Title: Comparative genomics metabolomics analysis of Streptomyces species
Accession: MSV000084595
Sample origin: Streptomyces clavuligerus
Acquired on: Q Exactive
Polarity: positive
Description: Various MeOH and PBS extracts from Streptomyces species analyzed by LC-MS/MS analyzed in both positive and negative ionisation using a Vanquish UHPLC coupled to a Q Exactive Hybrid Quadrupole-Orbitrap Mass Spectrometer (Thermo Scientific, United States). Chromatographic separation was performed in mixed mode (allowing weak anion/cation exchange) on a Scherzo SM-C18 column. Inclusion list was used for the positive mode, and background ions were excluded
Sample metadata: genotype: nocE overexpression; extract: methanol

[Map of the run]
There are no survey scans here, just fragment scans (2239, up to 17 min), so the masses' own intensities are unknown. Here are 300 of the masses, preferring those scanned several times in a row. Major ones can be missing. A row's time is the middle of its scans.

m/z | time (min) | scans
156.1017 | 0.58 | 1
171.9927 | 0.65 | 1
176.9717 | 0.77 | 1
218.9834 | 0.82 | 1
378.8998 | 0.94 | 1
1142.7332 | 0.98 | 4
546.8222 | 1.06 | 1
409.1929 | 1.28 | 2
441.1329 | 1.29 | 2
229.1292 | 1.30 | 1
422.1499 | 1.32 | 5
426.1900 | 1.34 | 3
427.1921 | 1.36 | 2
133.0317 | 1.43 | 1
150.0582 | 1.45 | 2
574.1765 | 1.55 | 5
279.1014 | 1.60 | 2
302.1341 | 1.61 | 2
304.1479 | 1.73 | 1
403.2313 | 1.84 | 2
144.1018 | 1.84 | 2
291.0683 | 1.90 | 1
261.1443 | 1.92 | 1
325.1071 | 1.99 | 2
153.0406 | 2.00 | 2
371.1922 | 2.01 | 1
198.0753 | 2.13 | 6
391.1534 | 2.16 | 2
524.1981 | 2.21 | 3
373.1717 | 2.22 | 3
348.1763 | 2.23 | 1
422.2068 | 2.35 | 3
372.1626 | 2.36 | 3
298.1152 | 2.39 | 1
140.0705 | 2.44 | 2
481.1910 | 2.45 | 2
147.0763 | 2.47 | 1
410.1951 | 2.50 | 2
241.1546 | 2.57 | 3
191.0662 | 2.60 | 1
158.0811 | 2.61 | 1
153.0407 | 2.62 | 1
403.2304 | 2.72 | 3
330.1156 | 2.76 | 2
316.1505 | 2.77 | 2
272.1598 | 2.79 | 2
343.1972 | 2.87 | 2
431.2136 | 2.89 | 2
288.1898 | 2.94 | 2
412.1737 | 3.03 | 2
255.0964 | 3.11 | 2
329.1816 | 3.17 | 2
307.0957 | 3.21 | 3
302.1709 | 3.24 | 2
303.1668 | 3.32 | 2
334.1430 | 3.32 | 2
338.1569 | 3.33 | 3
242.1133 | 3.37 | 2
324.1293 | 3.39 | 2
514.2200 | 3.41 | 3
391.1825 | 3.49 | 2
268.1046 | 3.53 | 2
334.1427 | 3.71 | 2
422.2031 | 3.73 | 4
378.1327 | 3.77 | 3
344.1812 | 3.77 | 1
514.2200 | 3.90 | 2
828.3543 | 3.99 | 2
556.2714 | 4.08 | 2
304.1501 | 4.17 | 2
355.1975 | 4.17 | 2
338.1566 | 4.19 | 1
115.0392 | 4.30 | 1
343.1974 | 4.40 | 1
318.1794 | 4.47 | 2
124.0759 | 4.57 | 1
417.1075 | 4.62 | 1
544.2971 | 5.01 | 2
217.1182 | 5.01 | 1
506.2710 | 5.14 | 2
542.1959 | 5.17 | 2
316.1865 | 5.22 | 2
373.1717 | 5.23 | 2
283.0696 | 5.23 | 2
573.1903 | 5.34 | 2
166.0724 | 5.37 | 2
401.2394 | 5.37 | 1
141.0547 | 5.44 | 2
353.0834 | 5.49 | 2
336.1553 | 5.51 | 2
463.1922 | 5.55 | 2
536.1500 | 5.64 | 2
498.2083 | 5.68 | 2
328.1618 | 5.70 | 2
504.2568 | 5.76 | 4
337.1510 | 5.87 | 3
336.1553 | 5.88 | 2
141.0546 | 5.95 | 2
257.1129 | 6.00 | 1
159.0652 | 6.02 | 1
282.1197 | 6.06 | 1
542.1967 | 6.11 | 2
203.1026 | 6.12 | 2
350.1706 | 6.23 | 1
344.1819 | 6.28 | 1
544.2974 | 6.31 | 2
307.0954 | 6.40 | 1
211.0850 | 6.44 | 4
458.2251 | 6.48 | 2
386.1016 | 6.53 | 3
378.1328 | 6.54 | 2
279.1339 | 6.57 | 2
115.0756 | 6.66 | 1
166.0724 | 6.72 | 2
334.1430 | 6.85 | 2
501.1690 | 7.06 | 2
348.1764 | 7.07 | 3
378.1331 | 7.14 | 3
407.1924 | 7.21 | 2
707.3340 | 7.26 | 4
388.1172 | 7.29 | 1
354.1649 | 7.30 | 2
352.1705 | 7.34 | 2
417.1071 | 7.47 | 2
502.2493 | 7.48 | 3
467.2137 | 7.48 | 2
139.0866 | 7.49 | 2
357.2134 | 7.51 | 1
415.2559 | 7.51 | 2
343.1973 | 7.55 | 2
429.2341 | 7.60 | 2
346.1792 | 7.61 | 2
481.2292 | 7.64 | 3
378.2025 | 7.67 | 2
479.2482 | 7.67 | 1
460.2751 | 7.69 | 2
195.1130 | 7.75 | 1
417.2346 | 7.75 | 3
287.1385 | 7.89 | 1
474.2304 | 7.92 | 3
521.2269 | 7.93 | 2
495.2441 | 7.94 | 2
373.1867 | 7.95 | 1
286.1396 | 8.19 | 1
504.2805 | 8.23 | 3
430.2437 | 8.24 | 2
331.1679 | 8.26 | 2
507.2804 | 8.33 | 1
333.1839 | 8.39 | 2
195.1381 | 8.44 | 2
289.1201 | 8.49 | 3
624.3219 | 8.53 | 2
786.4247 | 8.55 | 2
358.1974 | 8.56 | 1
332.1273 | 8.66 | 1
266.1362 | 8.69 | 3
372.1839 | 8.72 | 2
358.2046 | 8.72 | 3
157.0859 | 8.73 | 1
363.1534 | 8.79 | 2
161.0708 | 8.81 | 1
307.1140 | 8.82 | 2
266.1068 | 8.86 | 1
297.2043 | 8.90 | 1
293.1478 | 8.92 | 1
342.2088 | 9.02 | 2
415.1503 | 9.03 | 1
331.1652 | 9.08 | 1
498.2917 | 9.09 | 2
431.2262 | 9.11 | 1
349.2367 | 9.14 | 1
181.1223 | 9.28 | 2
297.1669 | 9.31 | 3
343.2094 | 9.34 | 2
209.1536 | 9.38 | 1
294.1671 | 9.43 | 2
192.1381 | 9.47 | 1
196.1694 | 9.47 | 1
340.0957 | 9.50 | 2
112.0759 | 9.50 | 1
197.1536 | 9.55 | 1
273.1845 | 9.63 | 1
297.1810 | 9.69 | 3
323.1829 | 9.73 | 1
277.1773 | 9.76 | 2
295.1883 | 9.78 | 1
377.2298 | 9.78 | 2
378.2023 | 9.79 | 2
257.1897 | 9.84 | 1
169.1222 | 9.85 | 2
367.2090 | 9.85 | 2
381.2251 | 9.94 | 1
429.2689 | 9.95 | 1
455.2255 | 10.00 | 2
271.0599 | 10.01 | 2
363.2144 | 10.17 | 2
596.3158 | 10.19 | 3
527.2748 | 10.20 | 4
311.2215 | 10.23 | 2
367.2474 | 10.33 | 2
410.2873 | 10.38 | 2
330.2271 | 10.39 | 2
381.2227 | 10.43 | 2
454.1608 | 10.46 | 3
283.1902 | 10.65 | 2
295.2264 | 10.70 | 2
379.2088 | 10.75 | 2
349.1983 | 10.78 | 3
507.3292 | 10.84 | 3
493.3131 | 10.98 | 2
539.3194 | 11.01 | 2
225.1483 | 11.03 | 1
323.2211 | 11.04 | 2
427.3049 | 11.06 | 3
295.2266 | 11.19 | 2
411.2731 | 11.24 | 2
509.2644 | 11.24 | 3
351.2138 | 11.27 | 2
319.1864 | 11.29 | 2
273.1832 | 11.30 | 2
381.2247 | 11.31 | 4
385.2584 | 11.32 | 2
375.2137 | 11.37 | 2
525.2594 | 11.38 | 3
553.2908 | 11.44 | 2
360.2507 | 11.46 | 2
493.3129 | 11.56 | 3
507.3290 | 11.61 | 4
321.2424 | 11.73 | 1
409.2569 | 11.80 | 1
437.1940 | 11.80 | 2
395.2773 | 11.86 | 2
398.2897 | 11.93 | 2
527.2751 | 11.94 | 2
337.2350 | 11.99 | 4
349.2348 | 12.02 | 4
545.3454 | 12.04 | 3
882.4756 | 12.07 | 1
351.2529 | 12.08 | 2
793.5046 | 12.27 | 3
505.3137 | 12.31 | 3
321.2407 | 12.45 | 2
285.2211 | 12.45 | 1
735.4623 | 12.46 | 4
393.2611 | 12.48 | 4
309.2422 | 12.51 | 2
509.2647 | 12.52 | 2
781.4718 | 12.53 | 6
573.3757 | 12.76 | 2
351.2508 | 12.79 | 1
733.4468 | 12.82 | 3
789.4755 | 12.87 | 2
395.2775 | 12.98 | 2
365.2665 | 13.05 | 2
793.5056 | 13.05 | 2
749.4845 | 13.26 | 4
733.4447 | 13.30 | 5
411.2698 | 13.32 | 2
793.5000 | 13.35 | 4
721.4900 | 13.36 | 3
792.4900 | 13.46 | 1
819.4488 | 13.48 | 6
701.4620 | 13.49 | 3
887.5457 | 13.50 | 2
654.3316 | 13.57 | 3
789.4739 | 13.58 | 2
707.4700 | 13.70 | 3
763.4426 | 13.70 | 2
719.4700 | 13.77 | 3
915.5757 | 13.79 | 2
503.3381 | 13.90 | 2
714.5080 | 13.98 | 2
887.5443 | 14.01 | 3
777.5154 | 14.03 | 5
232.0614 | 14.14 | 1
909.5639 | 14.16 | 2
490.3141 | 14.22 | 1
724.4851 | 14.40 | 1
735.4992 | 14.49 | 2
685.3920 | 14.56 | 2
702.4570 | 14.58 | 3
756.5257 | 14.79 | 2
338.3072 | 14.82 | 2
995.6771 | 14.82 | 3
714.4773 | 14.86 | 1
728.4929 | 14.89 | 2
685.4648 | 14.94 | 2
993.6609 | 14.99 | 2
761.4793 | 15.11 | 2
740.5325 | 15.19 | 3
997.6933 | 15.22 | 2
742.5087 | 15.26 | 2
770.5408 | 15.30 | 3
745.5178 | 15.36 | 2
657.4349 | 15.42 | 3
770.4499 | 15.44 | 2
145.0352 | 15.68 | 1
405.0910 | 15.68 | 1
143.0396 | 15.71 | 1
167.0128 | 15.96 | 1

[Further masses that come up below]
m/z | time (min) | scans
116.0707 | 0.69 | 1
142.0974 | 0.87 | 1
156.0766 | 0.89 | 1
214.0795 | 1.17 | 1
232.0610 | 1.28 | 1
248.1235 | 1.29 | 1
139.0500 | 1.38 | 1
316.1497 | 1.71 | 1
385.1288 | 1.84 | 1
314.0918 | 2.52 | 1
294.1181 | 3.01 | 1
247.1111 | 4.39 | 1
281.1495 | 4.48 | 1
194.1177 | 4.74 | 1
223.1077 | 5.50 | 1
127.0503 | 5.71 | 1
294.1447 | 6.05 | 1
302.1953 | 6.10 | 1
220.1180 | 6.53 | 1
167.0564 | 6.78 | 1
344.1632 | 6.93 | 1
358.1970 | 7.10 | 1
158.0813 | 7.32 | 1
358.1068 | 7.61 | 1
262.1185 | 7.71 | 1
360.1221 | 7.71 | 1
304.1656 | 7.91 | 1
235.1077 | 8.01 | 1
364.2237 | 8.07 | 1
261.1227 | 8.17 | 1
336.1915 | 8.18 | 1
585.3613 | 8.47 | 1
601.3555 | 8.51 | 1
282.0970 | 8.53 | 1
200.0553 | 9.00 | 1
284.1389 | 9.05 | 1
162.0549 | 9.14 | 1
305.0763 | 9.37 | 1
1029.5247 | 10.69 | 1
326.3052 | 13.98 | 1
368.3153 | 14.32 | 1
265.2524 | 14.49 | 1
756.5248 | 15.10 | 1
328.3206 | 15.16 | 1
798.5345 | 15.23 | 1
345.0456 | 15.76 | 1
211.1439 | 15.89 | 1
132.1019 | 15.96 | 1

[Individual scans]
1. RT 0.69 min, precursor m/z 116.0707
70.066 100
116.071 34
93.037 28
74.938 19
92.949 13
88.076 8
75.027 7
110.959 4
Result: Likely Proline, O=C(O)C1CCCN1 (C5H9NO2, [M+H]+). Estimated probability 0.80.
Annotated peaks:
116.071 = precursor
88.076 = C4H10NO+ (loss of CO)
70.066 = C4H8N+ pyrrolinium (proline/pyrrolidine immonium)
Possible structures for C5H9NO2 [M+H]+ (probability):
0.80 Proline, O=C(O)C1CCCN1
0.20 none of these

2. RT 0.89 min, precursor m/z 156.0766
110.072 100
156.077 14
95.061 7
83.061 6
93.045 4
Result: histidine, C6H9N3O2, [M+H]+, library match (level 2). SMILES NC(Cc1cnc[nH]1)C(=O)O. Belongs to Carboxylic acids and derivatives.
Annotated peaks:
156.077 = precursor
110.072 = C5H8N3+ histidine immonium
95.061 = C5H7N2+ (loss of CH3NO2)
93.045 = C5H5N2+ (loss of CH5NO2)
83.061 = C4H7N2+ from *Cc1cnc[nH]1

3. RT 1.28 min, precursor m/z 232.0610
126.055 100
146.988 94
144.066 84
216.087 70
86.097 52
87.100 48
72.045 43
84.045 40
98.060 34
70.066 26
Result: Likely 3[N-Morpholino]propane sulfonic acid, O=S(=O)(O)CCCN1CCOCC1 (C7H15NO4S, [M+Na]+). A better scan would help confirm this. Estimated probability 0.85.
Annotated peaks:
144.066 = C6H10NO3+
126.055 = C6H8NO2+
98.060 = C5H8NO+
86.097 = C5H12N+ (loss of C2H3NaO4S)
84.045 = C4H6NO+
72.045 = C3H6NO+ (loss of C4H9NaO3S)
70.066 = C4H8N+ (loss of C3H7NaO4S)
Possible structures for C7H15NO4S [M+Na]+ (probability):
0.85 3[N-Morpholino]propane sulfonic acid, O=S(=O)(O)CCCN1CCOCC1
0.15 none of these

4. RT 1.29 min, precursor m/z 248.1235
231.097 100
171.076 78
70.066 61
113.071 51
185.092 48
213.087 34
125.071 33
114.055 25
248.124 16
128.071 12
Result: Tentatively CC(NC(CCCNC(N)=O)C(=O)O)C(=O)O or a related isomer (C9H17N3O5, [M+H]+). Estimated probability 0.59. Likely class: Carboxylic acids and derivatives.
Annotated peaks:
248.124 = precursor
231.097 = C9H15N2O5+ (loss of NH3)
213.087 = C9H13N2O4+ (loss of H2O + NH3)
185.092 = C8H13N2O3+ (loss of CH5NO2)
171.076 = C7H11N2O3+ (loss of C2H7NO2)
128.071 = C6H10NO2+ (loss of C3H8N2O3)
125.071 = C6H9N2O+ (loss of C3H9NO4)
114.055 = C5H8NO2+ (loss of C4H10N2O3)
113.071 = C5H9N2O+ (loss of C4H9NO4)
70.066 = C4H8N+ (loss of C5H10N2O5)

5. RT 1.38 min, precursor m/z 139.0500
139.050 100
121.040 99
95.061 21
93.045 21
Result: Likely Urocanic acid, O=C(O)C=Cc1cnc[nH]1 (C6H6N2O2, [M+H]+). Estimated probability 0.81. Likely class: Azoles.
Annotated peaks:
139.050 = precursor
121.040 = C6H5N2O+ (loss of H2O)
95.061 = C5H7N2+ (loss of CO2)
93.045 = C5H5N2+ (loss of CH2O2)
Possible structures for C6H6N2O2 [M+H]+ (probability):
0.81 Urocanic acid, O=C(O)C=Cc1cnc[nH]1
0.19 none of these

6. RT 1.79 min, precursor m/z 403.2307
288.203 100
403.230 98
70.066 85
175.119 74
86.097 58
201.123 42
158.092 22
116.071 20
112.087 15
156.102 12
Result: Tentatively aspartylleucylarginine, CC(C)CC(NC(=O)C(N)CC(=O)O)C(=O)NC(CCCN=C(N)N)C(=O)O or a related isomer (C16H30N6O6, [M+H]+). Estimated probability 0.52. Likely class: Polypeptides.
Annotated peaks:
403.230 = precursor
288.203 = C12H26N5O3+ (loss of C4H5NO3)
201.123 = C9H17N2O3+
175.119 = C6H15N4O2+
158.092 = C6H12N3O2+
156.102 = C8H14NO2+
116.071 = C5H10NO2+
112.087 = C5H10N3+
86.097 = C5H12N+
70.066 = C4H8N+
Possible structures for C16H30N6O6 [M+H]+ (probability):
0.29 aspartylleucylarginine, CC(C)CC(NC(=O)C(N)CC(=O)O)C(=O)NC(CCCN=C(N)N)C(=O)O
0.10 Asp-Ile-Arg, CCC(C)C(NC(=O)C(N)CC(=O)O)C(=O)NC(CCCN=C(N)N)C(=O)O
0.61 none of these

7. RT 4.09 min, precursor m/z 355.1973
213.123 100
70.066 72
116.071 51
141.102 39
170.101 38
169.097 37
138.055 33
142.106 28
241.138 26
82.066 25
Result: Tentatively Ala-Ala-Pro-Pro, CC(N)C(=O)NC(C)C(=O)N1CCCC1C(=O)N1CCCC1C(=O)O or a related isomer (C16H26N4O5, [M+H]+). Estimated probability 0.51.
Annotated peaks:
213.123 = C10H17N2O3+ (loss of C6H10N2O2)
169.097 = C8H13N2O2+ (loss of C8H14N2O3)
141.102 = C7H13N2O+
138.055 = C7H8NO2+
116.071 = C5H10NO2+
82.066 = C5H8N+
70.066 = C4H8N+
Possible structures for C16H26N4O5 [M+H]+ (probability):
0.20 Ala-Ala-Pro-Pro, CC(N)C(=O)NC(C)C(=O)N1CCCC1C(=O)N1CCCC1C(=O)O
0.09 CC(N)C(=O)N1CCCC1C(=O)NC(C)C(=O)N1CCCC1C(=O)O
0.71 none of these

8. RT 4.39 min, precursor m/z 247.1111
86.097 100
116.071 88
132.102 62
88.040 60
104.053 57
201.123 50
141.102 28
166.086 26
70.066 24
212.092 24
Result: Tentatively Methionylproline, CSCCC(N)C(=O)N1CCCC1C(=O)O or a related isomer (C10H18N2O3S, [M+H]+). Estimated probability 0.69.
Annotated peaks:
201.123 = C9H17N2O3+ (loss of CH2S)
166.086 = C9H12NO2+
141.102 = C7H13N2O+ (loss of C3H6O2S)
132.102 = C6H14NO2+ (loss of C4H5NOS)
116.071 = C5H10NO2+ (loss of C5H9NOS)
104.053 = C4H10NS+ (loss of C6H9NO3)
88.040 = C3H6NO2+ (loss of C7H13NOS)
86.097 = C5H12N+ (loss of C5H7NO3S)
70.066 = C4H8N+ (loss of C6H11NO3S)

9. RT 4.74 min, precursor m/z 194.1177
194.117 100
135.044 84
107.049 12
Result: Tentatively (4-carboxyphenyl)methyl-trimethylazanium, C[N+](C)(C)Cc1ccc(C(=O)O)cc1 or a related isomer (C11H16NO2, [M]+). Estimated probability 0.51.
Annotated peaks:
194.117 = precursor
135.044 = C8H7O2+ (loss of C3H9N)
107.049 = C7H7O+ (loss of C4H9NO)
Possible structures for C11H16NO2 [M]+ (probability):
0.33 (4-carboxyphenyl)methyl-trimethylazanium, C[N+](C)(C)Cc1ccc(C(=O)O)cc1
0.06 (3-carboxyphenyl)methyl-trimethylazanium, C[N+](C)(C)Cc1cccc(C(=O)O)c1
0.61 none of these

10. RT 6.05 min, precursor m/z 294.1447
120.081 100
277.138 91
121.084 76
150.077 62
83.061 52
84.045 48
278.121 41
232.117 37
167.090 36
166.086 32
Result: Tentatively Gln-Phe, NC(=O)CCC(N)C(=O)NC(Cc1ccccc1)C(=O)O or a related isomer (C14H19N3O4, [M+H]+). Estimated probability 0.51. Likely class: Carboxylic acids and derivatives.
Annotated peaks:
166.086 = C9H12NO2+ (loss of C5H8N2O2)
120.081 = C8H10N+ (loss of C6H10N2O4)
84.045 = C4H6NO+
83.061 = C4H7N2+
Possible structures for C14H19N3O4 [M+H]+ (probability):
0.40 Gln-Phe, NC(=O)CCC(N)C(=O)NC(Cc1ccccc1)C(=O)O
0.60 none of these

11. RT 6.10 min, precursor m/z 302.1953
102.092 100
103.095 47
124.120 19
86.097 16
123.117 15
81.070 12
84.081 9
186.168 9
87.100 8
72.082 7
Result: Tentatively CC1(C)CC(OC(=O)CCC(=O)O)CC(C)(C)N1CCO (C15H27NO5, [M+H]+). Estimated probability 0.59.
Annotated peaks:
123.117 = C9H15+ (loss of C6H13NO5)
102.092 = C5H12NO+
86.097 = C5H12N+
84.081 = C5H10N+
81.070 = C6H9+
72.082 = C4H10N+
Possible structures for C15H27NO5 [M+H]+ (probability):
0.59 CC1(C)CC(OC(=O)CCC(=O)O)CC(C)(C)N1CCO
0.05 CC1(C)CC(O)CC(C)(C)N1CCOC(=O)CCC(=O)O
0.04 CCON1C(C)(C)CC(OC(=O)CCC(=O)O)CC1(C)C
0.03 CC(O)N1C(C)(C)CC(OC(=O)CCC(=O)O)CC1(C)C
0.29 none of these

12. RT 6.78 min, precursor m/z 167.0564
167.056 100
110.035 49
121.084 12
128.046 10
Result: Likely 1-Methylxanthine, Cn1c(=O)[nH]c2nc[nH]c2c1=O (C6H6N4O2, [M+H]+). Estimated probability 0.70. Likely class: Imidazopyrimidines.
Annotated peaks:
167.056 = precursor
128.046 = C4H6N3O2+ (loss of C2HN)
110.035 = C4H4N3O+ (loss of C2H3NO)
Possible structures for C6H6N4O2 [M+H]+ (probability):
0.70 1-Methylxanthine, Cn1c(=O)[nH]c2nc[nH]c2c1=O
0.30 none of these

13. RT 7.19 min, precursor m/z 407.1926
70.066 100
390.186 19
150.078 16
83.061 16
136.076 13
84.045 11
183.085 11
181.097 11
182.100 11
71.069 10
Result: Tentatively Gln-Pro-Tyr, NC(=O)CCC(N)C(=O)N1CCCC1C(=O)NC(Cc1ccc(O)cc1)C(=O)O or a related isomer (C19H26N4O6, [M+H]+). Estimated probability 0.51.
Annotated peaks:
181.097 = C9H13N2O2+
136.076 = C8H10NO+
84.045 = C4H6NO+
83.061 = C4H7N2+
70.066 = C4H8N+
Possible structures for C19H26N4O6 [M+H]+ (probability):
0.20 Gln-Pro-Tyr, NC(=O)CCC(N)C(=O)N1CCCC1C(=O)NC(Cc1ccc(O)cc1)C(=O)O
0.80 none of these

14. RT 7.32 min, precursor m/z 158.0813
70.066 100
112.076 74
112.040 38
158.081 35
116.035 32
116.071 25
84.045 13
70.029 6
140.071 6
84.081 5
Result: Likely N-acetylproline, CC(=O)N1CCCC1C(=O)O (C7H11NO3, [M+H]+). Estimated probability 0.78. Likely class: Carboxylic acids and derivatives.
Annotated peaks:
158.081 = precursor
140.071 = C7H10NO2+ (loss of H2O)
116.071 = C5H10NO2+ (loss of C2H2O)
116.035 = C4H6NO3+ (loss of C3H6)
112.076 = C6H10NO+ (loss of CH2O2)
112.040 = C5H6NO2+ (loss of C2H6O)
84.081 = C5H10N+ (loss of C2H2O3)
84.045 = C4H6NO+ (loss of C3H6O2)
70.066 = C4H8N+ pyrrolinium (proline/pyrrolidine immonium)
70.029 = C3H4NO+ (loss of C4H8O2)
Possible structures for C7H11NO3 [M+H]+ (probability):
0.78 N-acetylproline, CC(=O)N1CCCC1C(=O)O
0.22 none of these

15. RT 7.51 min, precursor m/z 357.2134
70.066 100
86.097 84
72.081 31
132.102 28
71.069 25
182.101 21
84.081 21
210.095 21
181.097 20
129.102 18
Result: Tentatively Gln-Leu-Pro, CC(C)CC(NC(=O)C(N)CCC(N)=O)C(=O)N1CCCC1C(=O)O or a related isomer (C16H28N4O5, [M+H]+). Estimated probability 0.50.
Annotated peaks:
181.097 = C9H13N2O2+ (loss of C7H16N2O3)
132.102 = C6H14NO2+
129.102 = C6H13N2O+
86.097 = C5H12N+
84.081 = C5H10N+
72.081 = C4H10N+
70.066 = C4H8N+

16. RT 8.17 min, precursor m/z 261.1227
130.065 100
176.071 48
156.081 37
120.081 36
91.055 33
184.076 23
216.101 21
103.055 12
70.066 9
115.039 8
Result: Tentatively cyclo(tyrosyl-prolyl), O=C1NC(Cc2ccc(O)cc2)C(=O)N2CCCC12 or a related isomer (C14H16N2O3, [M+H]+). A better scan would help confirm this. Estimated probability 0.58.
Annotated peaks:
184.076 = C12H10NO+ (loss of C2H7NO2)
176.071 = C10H10NO2+ (loss of C4H7NO)
156.081 = C11H10N+ (loss of C3H7NO3)
130.065 = C9H8N+ (loss of C5H9NO3)
120.081 = C8H10N+ (loss of C6H7NO3)
115.039 = C5H7O3+ (loss of C9H10N2)
103.055 = C8H7+ (loss of C6H10N2O3)
91.055 = C7H7+ (loss of C7H10N2O3)
70.066 = C4H8N+ (loss of C10H9NO3)

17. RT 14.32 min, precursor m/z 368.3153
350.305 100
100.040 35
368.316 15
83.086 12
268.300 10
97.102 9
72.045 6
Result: Likely 4-[[(Z)-octadec-9-enyl]amino]-4-oxobutanoic acid, CCCCCCCCC=CCCCCCCCCNC(=O)CCC(=O)O or a close isomer (C22H41NO3, [M+H]+). Estimated probability 0.72. Likely class: Fatty Acyls.
Annotated peaks:
368.316 = precursor
350.305 = C22H40NO2+ (loss of H2O)
268.300 = C18H38N+ (loss of C4H4O3)
100.040 = C4H6NO2+
97.102 = C7H13+
83.086 = C6H11+
72.045 = C3H6NO+

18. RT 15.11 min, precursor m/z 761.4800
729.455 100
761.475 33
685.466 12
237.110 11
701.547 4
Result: Tentatively COC1CC(CC2CCC(C)C(C(C)C(=O)O)O2)OC2(OC(C)(C3CCC(C)(C4OC(C5OC(CO)(OC)C(C)CC5C)CC4C)O3)CC2C)C1C or a related isomer (C41H70O11, [M+Na]+). Estimated probability 0.51.
Annotated peaks:
761.475 = precursor
729.455 = C40H66NaO10+ (loss of CH4O)
685.466 = C39H66NaO8+ (loss of C2H4O3)
237.110 = C11H18NaO4+
Possible structures for C41H70O11 [M+Na]+ (probability):
0.09 COC1CC(CC2CCC(C)C(C(C)C(=O)O)O2)OC2(OC(C)(C3CCC(C)(C4OC(C5OC(CO)(OC)C(C)CC5C)CC4C)O3)CC2C)C1C
0.04 COC1CC(CC2CCC(C)C(C(C)C(=O)O)O2)OC2(OC(C)(C3CCC(C)(C4OC(C5OC(OC)(OC)C(C)CC5C)CC4C)O3)CC2C)C1C (in silico)
0.87 none of these

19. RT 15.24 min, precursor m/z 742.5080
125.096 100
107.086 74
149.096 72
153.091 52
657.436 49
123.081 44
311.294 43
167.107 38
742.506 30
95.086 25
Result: Tentatively Nigericin, COC1CC(CC2CCC(C)C(C(C)C(=O)O)O2)OC2(OC(C)(C3CCC(C)(C4OC(C5OC(O)(CO)C(C)CC5C)CC4C)O3)CC2C)C1C (C40H68O11, [M+NH4]+). Estimated probability 0.53.
Annotated peaks:
742.506 = precursor
657.436 = C39H61O8+
311.294 = C20H39O2+
167.107 = C10H15O2+
153.091 = C9H13O2+
149.096 = C10H13O+
125.096 = C8H13O+
123.081 = C8H11O+
107.086 = C8H11+
95.086 = C7H11+
Possible structures for C40H68O11 [M+NH4]+ (probability):
0.53 Nigericin, COC1CC(CC2CCC(C)C(C(C)C(=O)O)O2)OC2(OC(C)(C3CCC(C)(C4OC(C5OC(O)(CO)C(C)CC5C)CC4C)O3)CC2C)C1C
0.12 Abierixin, COC1CC(CC(O)CCC(C)C=C(C)C(=O)O)OC2(OC(C)(C3CCC(C)(C4OC(C5OC(O)(CO)C(C)CC5C)CC4C)O3)CC2C)C1C
0.04 CC1CC(C)C(O)(CO)OC1C1CC(C)C(C2(C)CCC(C3(C)CC(C)C4(OC(CC5CCC(C)C(C(C)C(=O)O)O5)CC(CO)C4C)O3)O2)O1
0.31 none of these

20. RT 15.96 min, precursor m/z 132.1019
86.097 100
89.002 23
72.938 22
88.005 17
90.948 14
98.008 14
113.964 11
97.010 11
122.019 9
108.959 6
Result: Tentatively Leucine, CC(C)CC(N)C(=O)O or a related isomer (C6H13NO2, [M+H]+). Much of the strong signal is not assigned to this ion.

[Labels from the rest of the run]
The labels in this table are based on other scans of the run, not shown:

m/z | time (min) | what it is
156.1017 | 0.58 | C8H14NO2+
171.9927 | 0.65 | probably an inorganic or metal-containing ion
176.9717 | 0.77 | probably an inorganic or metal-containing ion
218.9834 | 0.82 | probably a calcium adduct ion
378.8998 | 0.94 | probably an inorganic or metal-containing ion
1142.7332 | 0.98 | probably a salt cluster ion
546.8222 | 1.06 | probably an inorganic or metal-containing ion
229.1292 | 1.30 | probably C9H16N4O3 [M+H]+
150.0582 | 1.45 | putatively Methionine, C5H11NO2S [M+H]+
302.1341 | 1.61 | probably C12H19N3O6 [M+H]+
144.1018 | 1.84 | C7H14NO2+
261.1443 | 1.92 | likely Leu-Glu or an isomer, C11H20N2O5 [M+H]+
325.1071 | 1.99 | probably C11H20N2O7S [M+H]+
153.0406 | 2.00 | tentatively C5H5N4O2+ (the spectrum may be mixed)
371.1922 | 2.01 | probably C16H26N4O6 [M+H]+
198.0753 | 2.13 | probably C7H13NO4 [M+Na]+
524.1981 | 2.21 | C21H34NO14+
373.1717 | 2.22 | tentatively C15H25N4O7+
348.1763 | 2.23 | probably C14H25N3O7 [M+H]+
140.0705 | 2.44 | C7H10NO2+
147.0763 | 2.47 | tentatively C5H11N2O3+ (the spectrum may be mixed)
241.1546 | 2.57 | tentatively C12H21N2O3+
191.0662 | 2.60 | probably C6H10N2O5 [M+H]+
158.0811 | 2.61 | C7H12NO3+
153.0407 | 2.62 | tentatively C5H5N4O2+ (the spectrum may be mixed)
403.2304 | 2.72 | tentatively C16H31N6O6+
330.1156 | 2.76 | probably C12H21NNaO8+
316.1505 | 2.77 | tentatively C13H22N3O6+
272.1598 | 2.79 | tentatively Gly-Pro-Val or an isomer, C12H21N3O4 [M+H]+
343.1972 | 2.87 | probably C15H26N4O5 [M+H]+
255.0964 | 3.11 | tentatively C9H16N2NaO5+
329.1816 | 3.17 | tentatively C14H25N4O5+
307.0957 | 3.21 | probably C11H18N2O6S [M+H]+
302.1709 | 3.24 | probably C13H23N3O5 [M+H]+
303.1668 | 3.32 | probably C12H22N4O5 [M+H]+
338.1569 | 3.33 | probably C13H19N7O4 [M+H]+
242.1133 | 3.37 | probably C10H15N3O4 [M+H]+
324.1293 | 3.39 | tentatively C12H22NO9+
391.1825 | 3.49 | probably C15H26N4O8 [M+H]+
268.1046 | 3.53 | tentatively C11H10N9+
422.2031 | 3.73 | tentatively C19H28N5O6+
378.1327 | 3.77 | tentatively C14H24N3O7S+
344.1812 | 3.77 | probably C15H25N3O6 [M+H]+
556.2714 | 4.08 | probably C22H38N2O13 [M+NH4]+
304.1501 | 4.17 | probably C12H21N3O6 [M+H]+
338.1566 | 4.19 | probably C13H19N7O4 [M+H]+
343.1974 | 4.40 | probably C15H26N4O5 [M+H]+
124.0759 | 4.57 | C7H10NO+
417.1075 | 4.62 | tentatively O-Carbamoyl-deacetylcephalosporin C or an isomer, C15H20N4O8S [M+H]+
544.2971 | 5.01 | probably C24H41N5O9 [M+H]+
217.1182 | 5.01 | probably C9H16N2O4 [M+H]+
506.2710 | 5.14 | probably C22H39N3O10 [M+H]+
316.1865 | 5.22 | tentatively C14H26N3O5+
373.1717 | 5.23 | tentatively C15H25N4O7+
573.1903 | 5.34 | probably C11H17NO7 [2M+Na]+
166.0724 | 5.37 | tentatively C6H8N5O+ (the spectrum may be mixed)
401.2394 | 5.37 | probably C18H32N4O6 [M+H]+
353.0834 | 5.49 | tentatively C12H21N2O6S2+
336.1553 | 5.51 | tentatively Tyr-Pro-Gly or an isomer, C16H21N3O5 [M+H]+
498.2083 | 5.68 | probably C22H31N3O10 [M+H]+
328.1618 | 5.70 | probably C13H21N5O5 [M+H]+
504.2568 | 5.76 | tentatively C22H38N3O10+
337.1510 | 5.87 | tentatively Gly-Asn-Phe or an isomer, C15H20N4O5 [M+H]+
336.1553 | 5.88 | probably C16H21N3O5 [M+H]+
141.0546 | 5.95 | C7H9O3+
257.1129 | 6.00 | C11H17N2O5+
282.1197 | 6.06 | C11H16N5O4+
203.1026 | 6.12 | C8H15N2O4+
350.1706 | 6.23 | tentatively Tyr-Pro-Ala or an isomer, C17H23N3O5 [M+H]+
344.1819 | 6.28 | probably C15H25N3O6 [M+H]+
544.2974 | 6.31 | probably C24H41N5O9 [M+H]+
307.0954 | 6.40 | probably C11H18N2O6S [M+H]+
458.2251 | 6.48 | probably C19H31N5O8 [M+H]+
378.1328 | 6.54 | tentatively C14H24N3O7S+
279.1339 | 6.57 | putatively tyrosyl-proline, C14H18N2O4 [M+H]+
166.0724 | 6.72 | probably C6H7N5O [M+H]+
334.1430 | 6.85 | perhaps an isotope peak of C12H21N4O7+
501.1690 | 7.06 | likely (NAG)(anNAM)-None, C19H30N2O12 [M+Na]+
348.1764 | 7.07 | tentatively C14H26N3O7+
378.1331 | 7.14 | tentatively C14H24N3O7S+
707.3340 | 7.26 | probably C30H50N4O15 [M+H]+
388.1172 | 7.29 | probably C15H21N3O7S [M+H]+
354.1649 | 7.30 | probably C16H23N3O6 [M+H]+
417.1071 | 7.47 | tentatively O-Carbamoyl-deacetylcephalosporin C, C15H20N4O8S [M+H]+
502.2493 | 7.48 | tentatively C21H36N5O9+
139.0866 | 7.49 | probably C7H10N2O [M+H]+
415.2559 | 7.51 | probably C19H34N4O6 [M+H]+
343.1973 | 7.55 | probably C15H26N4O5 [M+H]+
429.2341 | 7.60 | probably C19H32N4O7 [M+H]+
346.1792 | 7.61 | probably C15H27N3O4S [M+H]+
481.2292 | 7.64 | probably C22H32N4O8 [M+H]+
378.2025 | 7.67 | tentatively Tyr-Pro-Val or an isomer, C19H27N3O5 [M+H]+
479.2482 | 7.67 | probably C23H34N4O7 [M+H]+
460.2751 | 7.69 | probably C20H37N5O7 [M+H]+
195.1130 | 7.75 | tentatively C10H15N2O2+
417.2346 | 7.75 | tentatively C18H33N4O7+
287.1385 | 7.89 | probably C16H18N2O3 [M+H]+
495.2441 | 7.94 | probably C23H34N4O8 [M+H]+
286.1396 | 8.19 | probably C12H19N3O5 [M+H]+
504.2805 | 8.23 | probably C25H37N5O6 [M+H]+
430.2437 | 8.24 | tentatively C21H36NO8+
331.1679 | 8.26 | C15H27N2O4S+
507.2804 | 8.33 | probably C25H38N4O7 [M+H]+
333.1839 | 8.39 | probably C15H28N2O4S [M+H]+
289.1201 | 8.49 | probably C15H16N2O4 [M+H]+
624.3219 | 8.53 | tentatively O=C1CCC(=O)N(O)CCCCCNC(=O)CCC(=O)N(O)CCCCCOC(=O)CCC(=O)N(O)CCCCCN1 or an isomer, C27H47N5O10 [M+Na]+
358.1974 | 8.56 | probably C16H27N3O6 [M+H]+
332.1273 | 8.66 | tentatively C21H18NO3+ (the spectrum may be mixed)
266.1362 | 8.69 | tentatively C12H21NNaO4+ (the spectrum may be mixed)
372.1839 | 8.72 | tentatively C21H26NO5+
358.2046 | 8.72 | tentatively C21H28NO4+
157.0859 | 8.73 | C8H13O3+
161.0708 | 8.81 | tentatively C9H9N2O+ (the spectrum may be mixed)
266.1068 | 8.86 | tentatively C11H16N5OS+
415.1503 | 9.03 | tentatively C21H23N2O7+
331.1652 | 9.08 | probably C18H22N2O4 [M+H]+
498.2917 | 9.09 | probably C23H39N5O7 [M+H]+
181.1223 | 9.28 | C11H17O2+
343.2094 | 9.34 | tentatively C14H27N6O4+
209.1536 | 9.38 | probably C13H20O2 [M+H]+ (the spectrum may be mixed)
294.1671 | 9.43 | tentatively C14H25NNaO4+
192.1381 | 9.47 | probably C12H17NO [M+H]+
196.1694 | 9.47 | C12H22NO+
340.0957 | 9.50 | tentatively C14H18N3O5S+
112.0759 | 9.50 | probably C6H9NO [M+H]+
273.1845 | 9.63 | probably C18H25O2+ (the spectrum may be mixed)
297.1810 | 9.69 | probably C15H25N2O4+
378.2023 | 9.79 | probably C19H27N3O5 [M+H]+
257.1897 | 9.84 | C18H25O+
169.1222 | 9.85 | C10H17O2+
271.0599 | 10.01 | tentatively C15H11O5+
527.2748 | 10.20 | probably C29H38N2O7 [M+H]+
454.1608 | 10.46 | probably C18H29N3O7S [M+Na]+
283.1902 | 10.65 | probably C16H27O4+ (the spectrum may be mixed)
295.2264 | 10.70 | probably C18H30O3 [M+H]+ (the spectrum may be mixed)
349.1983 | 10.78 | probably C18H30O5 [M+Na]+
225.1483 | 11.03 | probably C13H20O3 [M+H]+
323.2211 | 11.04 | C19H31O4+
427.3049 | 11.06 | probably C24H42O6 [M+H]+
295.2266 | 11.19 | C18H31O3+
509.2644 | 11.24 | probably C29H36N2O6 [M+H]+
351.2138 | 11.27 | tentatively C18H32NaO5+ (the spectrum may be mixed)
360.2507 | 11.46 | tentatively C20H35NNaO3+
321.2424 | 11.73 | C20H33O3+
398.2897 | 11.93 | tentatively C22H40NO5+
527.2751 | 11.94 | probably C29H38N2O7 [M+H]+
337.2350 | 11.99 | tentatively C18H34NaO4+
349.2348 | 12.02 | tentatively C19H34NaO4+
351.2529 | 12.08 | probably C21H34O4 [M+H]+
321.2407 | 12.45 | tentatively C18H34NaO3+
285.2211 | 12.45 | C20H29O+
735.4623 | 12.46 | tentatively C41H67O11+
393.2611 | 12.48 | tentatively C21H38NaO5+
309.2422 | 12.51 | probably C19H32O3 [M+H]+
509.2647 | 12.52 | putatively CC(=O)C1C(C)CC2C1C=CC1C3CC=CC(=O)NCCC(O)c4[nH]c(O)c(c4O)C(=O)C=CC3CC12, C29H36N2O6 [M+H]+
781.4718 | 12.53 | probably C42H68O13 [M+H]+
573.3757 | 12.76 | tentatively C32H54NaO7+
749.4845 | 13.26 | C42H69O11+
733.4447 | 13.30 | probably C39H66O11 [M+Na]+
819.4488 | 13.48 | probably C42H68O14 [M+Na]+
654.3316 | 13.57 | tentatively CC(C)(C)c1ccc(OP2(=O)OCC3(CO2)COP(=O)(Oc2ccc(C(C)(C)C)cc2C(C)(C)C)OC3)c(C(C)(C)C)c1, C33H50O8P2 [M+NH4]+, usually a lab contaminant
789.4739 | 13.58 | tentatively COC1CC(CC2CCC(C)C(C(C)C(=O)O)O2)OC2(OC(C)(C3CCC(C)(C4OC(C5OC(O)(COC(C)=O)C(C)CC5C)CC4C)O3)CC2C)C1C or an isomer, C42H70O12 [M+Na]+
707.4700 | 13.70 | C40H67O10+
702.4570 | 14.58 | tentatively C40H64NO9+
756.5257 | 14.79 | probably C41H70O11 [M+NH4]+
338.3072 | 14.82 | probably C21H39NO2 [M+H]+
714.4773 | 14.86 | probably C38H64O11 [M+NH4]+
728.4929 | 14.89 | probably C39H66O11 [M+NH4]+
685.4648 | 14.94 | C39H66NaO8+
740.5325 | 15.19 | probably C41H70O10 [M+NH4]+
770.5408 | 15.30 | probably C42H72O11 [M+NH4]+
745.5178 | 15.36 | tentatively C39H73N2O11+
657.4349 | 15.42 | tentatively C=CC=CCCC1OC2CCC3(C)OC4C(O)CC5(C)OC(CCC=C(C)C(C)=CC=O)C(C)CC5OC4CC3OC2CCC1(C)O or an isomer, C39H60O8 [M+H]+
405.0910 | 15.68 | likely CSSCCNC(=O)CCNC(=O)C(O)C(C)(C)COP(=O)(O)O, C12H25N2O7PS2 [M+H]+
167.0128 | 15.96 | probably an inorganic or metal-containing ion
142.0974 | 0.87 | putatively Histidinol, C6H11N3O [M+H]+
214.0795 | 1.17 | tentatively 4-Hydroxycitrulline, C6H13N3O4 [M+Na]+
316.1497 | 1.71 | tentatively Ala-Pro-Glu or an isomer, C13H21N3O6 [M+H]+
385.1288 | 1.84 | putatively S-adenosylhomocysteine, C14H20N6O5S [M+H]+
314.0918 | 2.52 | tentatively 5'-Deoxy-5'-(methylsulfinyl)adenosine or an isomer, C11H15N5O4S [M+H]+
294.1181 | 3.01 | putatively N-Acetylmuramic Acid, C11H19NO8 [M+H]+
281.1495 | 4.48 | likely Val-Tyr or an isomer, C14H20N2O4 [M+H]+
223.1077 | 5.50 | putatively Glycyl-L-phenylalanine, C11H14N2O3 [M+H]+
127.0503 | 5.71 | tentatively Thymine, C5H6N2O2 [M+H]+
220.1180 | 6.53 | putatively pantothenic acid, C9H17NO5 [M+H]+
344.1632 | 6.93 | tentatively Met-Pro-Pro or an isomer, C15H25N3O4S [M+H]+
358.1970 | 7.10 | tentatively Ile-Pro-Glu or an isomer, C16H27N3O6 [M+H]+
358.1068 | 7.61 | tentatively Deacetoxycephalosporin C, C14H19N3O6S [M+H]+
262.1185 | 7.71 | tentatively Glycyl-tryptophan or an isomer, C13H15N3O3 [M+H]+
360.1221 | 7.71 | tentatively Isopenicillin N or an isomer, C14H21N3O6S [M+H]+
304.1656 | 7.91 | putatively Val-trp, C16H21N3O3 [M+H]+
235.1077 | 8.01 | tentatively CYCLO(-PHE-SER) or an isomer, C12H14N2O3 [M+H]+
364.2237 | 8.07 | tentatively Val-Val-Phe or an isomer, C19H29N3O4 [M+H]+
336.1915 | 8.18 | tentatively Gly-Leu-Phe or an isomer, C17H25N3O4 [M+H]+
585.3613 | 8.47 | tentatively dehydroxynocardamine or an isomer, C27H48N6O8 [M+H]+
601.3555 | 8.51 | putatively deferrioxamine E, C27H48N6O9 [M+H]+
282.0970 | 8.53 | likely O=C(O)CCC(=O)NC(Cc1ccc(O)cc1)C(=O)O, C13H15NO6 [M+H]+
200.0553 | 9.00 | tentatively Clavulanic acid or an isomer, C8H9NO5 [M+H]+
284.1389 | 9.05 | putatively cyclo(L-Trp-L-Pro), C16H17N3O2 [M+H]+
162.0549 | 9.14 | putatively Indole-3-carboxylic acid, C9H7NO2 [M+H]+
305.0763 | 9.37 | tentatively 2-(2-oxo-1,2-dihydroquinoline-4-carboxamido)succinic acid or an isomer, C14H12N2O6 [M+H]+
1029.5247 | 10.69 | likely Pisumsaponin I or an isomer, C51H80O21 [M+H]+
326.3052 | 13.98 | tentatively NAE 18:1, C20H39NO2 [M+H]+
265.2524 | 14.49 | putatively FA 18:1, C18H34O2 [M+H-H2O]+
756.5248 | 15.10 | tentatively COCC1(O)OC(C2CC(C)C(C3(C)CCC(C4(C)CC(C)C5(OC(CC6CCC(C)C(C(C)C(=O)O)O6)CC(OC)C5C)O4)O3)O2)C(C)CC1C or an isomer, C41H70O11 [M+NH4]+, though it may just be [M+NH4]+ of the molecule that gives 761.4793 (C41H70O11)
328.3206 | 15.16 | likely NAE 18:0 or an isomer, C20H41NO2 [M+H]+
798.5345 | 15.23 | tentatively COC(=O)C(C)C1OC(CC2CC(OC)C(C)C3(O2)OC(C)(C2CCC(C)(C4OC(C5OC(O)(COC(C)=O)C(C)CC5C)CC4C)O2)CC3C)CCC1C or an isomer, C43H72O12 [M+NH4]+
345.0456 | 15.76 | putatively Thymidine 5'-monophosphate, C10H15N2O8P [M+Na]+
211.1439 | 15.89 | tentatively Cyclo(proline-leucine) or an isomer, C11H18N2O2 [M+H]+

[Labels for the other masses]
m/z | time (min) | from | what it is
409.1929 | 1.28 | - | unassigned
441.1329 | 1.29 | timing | probably [2M+Na]+ of the molecule that gives 232.0610 (likely 3[N-Morpholino]propane sulfonic acid), usually a lab contaminant
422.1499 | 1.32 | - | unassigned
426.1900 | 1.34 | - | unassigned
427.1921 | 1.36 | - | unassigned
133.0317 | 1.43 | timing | probably [M+H-NH3]+ of the molecule that gives 150.0582 (putatively Methionine)
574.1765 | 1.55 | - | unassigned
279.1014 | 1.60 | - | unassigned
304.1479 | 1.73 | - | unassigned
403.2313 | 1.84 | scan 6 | tentatively aspartylleucylarginine or an isomer, C16H30N6O6 [M+H]+
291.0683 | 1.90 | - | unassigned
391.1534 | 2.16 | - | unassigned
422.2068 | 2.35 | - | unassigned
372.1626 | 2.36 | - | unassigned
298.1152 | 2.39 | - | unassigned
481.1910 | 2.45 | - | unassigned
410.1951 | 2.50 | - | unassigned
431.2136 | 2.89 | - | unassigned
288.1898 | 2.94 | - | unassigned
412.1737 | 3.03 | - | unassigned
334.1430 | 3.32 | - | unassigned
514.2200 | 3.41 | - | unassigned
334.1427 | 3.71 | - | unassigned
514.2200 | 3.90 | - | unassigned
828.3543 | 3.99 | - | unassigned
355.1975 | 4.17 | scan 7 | tentatively Ala-Ala-Pro-Pro or an isomer, C16H26N4O5 [M+H]+
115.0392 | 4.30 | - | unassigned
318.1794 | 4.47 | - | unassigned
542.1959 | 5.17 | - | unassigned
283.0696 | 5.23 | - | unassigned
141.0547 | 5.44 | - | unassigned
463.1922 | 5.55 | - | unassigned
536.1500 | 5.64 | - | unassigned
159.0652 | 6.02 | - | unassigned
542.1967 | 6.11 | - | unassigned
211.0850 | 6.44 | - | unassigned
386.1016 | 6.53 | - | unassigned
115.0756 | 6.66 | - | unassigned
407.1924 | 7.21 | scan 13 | tentatively Gln-Pro-Tyr or an isomer, C19H26N4O6 [M+H]+
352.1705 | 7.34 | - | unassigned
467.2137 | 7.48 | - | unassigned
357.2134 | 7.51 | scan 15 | tentatively Gln-Leu-Pro or an isomer, C16H28N4O5 [M+H]+
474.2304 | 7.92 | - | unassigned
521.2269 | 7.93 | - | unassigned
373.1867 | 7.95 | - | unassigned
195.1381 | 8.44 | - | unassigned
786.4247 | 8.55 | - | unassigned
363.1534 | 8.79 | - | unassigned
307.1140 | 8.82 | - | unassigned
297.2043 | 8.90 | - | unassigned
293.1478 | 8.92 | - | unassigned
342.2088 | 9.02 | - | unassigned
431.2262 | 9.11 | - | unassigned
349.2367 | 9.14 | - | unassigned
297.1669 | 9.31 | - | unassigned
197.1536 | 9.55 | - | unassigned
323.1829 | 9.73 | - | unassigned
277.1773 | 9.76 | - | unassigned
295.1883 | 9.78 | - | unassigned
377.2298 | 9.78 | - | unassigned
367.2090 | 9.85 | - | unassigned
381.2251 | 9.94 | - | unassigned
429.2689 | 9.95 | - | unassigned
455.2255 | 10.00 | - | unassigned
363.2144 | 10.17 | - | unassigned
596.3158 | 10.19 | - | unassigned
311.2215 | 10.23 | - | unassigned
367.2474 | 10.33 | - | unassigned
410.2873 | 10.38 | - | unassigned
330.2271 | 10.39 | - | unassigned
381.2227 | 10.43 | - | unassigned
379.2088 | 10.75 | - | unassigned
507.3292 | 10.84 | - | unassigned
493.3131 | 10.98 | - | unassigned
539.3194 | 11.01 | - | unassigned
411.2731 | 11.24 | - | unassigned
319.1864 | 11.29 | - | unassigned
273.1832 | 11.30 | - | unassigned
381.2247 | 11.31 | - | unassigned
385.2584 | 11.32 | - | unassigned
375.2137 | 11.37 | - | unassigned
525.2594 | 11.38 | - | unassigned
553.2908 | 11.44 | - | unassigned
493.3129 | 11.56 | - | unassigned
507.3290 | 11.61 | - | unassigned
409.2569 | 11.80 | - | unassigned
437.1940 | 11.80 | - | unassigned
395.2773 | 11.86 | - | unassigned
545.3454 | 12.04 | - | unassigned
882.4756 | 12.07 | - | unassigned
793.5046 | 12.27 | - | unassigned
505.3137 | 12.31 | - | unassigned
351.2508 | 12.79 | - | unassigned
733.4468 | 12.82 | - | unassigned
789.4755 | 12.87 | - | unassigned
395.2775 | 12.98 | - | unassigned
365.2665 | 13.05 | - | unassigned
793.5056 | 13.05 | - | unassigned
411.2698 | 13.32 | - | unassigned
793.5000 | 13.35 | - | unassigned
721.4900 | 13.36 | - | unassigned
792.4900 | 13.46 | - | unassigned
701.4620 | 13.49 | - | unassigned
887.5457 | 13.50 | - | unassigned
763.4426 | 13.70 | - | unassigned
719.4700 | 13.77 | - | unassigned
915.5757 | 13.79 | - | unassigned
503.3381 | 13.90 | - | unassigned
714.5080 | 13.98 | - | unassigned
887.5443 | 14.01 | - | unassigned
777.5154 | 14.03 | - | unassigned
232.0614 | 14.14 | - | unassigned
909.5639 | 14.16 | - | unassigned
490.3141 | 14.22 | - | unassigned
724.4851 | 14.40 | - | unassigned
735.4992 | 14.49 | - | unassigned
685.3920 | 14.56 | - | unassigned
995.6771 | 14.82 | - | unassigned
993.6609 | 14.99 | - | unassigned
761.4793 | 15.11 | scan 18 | tentatively COC1CC(CC2CCC(C)C(C(C)C(=O)O)O2)OC2(OC(C)(C3CCC(C)(C4OC(C5OC(CO)(OC)C(C)CC5C)CC4C)O3)CC2C)C1C or an isomer, C41H70O11 [M+Na]+
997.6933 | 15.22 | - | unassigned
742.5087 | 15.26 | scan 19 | tentatively Nigericin, C40H68O11 [M+NH4]+
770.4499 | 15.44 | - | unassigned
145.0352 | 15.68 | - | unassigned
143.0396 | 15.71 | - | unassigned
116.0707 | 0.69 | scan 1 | likely Proline, C5H9NO2 [M+H]+
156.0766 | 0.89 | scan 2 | putatively histidine, C6H9N3O2 [M+H]+
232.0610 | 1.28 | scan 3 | likely 3[N-Morpholino]propane sulfonic acid, C7H15NO4S [M+Na]+, usually a lab contaminant
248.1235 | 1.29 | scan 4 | tentatively CC(NC(CCCNC(N)=O)C(=O)O)C(=O)O or an isomer, C9H17N3O5 [M+H]+
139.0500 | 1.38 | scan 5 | likely Urocanic acid, C6H6N2O2 [M+H]+
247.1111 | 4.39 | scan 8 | tentatively Methionylproline or an isomer, C10H18N2O3S [M+H]+
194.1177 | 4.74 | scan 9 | tentatively (4-carboxyphenyl)methyl-trimethylazanium or an isomer, C11H16NO2 [M]+, usually a lab contaminant
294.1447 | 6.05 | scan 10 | tentatively Gln-Phe or an isomer, C14H19N3O4 [M+H]+
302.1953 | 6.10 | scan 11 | tentatively CC1(C)CC(OC(=O)CCC(=O)O)CC(C)(C)N1CCO, C15H27NO5 [M+H]+, usually a lab contaminant
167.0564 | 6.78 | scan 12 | likely 1-Methylxanthine, C6H6N4O2 [M+H]+
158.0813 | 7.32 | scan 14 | likely N-acetylproline, C7H11NO3 [M+H]+
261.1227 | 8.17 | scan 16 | tentatively cyclo(tyrosyl-prolyl) or an isomer, C14H16N2O3 [M+H]+
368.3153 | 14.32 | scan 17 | likely 4-[[(Z)-octadec-9-enyl]amino]-4-oxobutanoic acid or an isomer, C22H41NO3 [M+H]+
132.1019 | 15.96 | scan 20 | tentatively Leucine or an isomer, C6H13NO2 [M+H]+ (the spectrum may be mixed)

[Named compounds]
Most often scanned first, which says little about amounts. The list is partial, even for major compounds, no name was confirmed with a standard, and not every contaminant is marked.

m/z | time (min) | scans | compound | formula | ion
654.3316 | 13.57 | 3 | tentatively CC(C)(C)c1ccc(OP2(=O)OCC3(CO2)COP(=O)(Oc2ccc(C(C)(C)C)cc2C(C)(C)C)OC3)c(C(C)(C)C)c1, usually a lab contaminant | C33H50O8P2 | [M+NH4]+
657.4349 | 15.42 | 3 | tentatively C=CC=CCCC1OC2CCC3(C)OC4C(O)CC5(C)OC(CCC=C(C)C(C)=CC=O)C(C)CC5OC4CC3OC2CCC1(C)O or an isomer | C39H60O8 | [M+H]+
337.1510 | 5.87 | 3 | tentatively Gly-Asn-Phe or an isomer | C15H20N4O5 | [M+H]+
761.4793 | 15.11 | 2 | tentatively COC1CC(CC2CCC(C)C(C(C)C(=O)O)O2)OC2(OC(C)(C3CCC(C)(C4OC(C5OC(CO)(OC)C(C)CC5C)CC4C)O3)CC2C)C1C or an isomer | C41H70O11 | [M+Na]+
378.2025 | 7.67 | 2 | tentatively Tyr-Pro-Val or an isomer | C19H27N3O5 | [M+H]+
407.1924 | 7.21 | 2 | tentatively Gln-Pro-Tyr or an isomer | C19H26N4O6 | [M+H]+
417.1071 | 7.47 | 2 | tentatively O-Carbamoyl-deacetylcephalosporin C | C15H20N4O8S | [M+H]+
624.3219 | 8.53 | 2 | tentatively O=C1CCC(=O)N(O)CCCCCNC(=O)CCC(=O)N(O)CCCCCOC(=O)CCC(=O)N(O)CCCCCN1 or an isomer | C27H47N5O10 | [M+Na]+
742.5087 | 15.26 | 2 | tentatively Nigericin | C40H68O11 | [M+NH4]+
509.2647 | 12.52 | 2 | putatively CC(=O)C1C(C)CC2C1C=CC1C3CC=CC(=O)NCCC(O)c4[nH]c(O)c(c4O)C(=O)C=CC3CC12 | C29H36N2O6 | [M+H]+
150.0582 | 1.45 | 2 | putatively Methionine | C5H11NO2S | [M+H]+
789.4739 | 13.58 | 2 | tentatively COC1CC(CC2CCC(C)C(C(C)C(=O)O)O2)OC2(OC(C)(C3CCC(C)(C4OC(C5OC(O)(COC(C)=O)C(C)CC5C)CC4C)O3)CC2C)C1C or an isomer | C42H70O12 | [M+Na]+
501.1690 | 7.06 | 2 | likely (NAG)(anNAM)-None | C19H30N2O12 | [M+Na]+
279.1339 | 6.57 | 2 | putatively tyrosyl-proline | C14H18N2O4 | [M+H]+
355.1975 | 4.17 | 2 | tentatively Ala-Ala-Pro-Pro or an isomer | C16H26N4O5 | [M+H]+
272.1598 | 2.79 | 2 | tentatively Gly-Pro-Val or an isomer | C12H21N3O4 | [M+H]+
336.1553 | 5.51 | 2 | tentatively Tyr-Pro-Gly or an isomer | C16H21N3O5 | [M+H]+
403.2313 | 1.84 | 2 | tentatively aspartylleucylarginine or an isomer | C16H30N6O6 | [M+H]+
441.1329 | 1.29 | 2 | likely 3[N-Morpholino]propane sulfonic acid, usually a lab contaminant | C7H15NO4S | probably [2M+Na]+
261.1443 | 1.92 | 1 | likely Leu-Glu or an isomer | C11H20N2O5 | [M+H]+
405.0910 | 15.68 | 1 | likely CSSCCNC(=O)CCNC(=O)C(O)C(C)(C)COP(=O)(O)O | C12H25N2O7PS2 | [M+H]+
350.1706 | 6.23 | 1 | tentatively Tyr-Pro-Ala or an isomer | C17H23N3O5 | [M+H]+
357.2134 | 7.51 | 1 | tentatively Gln-Leu-Pro or an isomer | C16H28N4O5 | [M+H]+
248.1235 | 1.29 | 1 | tentatively CC(NC(CCCNC(N)=O)C(=O)O)C(=O)O or an isomer | C9H17N3O5 | [M+H]+
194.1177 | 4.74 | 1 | tentatively (4-carboxyphenyl)methyl-trimethylazanium or an isomer, usually a lab contaminant | C11H16NO2 | [M]+
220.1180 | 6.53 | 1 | putatively pantothenic acid | C9H17NO5 | [M+H]+
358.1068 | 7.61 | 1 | tentatively Deacetoxycephalosporin C | C14H19N3O6S | [M+H]+
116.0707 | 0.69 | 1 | likely Proline | C5H9NO2 | [M+H]+
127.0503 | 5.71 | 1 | tentatively Thymine | C5H6N2O2 | [M+H]+
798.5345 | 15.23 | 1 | tentatively COC(=O)C(C)C1OC(CC2CC(OC)C(C)C3(O2)OC(C)(C2CCC(C)(C4OC(C5OC(O)(COC(C)=O)C(C)CC5C)CC4C)O2)CC3C)CCC1C or an isomer | C43H72O12 | [M+NH4]+
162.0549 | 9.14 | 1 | putatively Indole-3-carboxylic acid | C9H7NO2 | [M+H]+
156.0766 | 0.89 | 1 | putatively histidine | C6H9N3O2 | [M+H]+
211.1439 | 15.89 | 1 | tentatively Cyclo(proline-leucine) or an isomer | C11H18N2O2 | [M+H]+
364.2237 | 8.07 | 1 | tentatively Val-Val-Phe or an isomer | C19H29N3O4 | [M+H]+
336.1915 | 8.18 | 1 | tentatively Gly-Leu-Phe or an isomer | C17H25N3O4 | [M+H]+
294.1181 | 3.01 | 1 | putatively N-Acetylmuramic Acid | C11H19NO8 | [M+H]+
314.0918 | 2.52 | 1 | tentatively 5'-Deoxy-5'-(methylsulfinyl)adenosine or an isomer | C11H15N5O4S | [M+H]+
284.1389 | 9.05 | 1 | putatively cyclo(L-Trp-L-Pro) | C16H17N3O2 | [M+H]+
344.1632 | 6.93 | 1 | tentatively Met-Pro-Pro or an isomer | C15H25N3O4S | [M+H]+
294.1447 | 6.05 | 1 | tentatively Gln-Phe or an isomer | C14H19N3O4 | [M+H]+
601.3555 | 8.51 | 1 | putatively deferrioxamine E | C27H48N6O9 | [M+H]+
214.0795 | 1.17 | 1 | tentatively 4-Hydroxycitrulline | C6H13N3O4 | [M+Na]+
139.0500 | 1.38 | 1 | likely Urocanic acid | C6H6N2O2 | [M+H]+
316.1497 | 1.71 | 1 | tentatively Ala-Pro-Glu or an isomer | C13H21N3O6 | [M+H]+
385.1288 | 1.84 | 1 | putatively S-adenosylhomocysteine | C14H20N6O5S | [M+H]+
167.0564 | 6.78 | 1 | likely 1-Methylxanthine | C6H6N4O2 | [M+H]+
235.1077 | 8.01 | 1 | tentatively CYCLO(-PHE-SER) or an isomer | C12H14N2O3 | [M+H]+
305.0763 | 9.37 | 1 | tentatively 2-(2-oxo-1,2-dihydroquinoline-4-carboxamido)succinic acid or an isomer | C14H12N2O6 | [M+H]+
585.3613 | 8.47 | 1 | tentatively dehydroxynocardamine or an isomer | C27H48N6O8 | [M+H]+
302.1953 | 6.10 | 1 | tentatively CC1(C)CC(OC(=O)CCC(=O)O)CC(C)(C)N1CCO, usually a lab contaminant | C15H27NO5 | [M+H]+
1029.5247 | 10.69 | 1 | likely Pisumsaponin I or an isomer | C51H80O21 | [M+H]+
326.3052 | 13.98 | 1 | tentatively NAE 18:1 | C20H39NO2 | [M+H]+
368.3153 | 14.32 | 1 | likely 4-[[(Z)-octadec-9-enyl]amino]-4-oxobutanoic acid or an isomer | C22H41NO3 | [M+H]+
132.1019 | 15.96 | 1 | tentatively Leucine or an isomer (the spectrum may be mixed) | C6H13NO2 | [M+H]+
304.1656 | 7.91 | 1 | putatively Val-trp | C16H21N3O3 | [M+H]+
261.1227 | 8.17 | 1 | tentatively cyclo(tyrosyl-prolyl) or an isomer | C14H16N2O3 | [M+H]+
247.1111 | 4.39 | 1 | tentatively Methionylproline or an isomer | C10H18N2O3S | [M+H]+
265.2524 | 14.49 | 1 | putatively FA 18:1 | C18H34O2 | [M+H-H2O]+
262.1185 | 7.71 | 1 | tentatively Glycyl-tryptophan or an isomer | C13H15N3O3 | [M+H]+
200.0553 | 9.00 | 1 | tentatively Clavulanic acid or an isomer | C8H9NO5 | [M+H]+
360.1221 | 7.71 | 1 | tentatively Isopenicillin N or an isomer | C14H21N3O6S | [M+H]+
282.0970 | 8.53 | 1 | likely O=C(O)CCC(=O)NC(Cc1ccc(O)cc1)C(=O)O | C13H15NO6 | [M+H]+
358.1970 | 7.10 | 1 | tentatively Ile-Pro-Glu or an isomer | C16H27N3O6 | [M+H]+
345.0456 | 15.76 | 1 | putatively Thymidine 5'-monophosphate | C10H15N2O8P | [M+Na]+
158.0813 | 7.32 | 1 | likely N-acetylproline | C7H11NO3 | [M+H]+
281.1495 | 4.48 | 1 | likely Val-Tyr or an isomer | C14H20N2O4 | [M+H]+
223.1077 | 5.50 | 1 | putatively Glycyl-L-phenylalanine | C11H14N2O3 | [M+H]+
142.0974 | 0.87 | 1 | putatively Histidinol | C6H11N3O | [M+H]+
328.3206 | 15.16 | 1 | likely NAE 18:0 or an isomer | C20H41NO2 | [M+H]+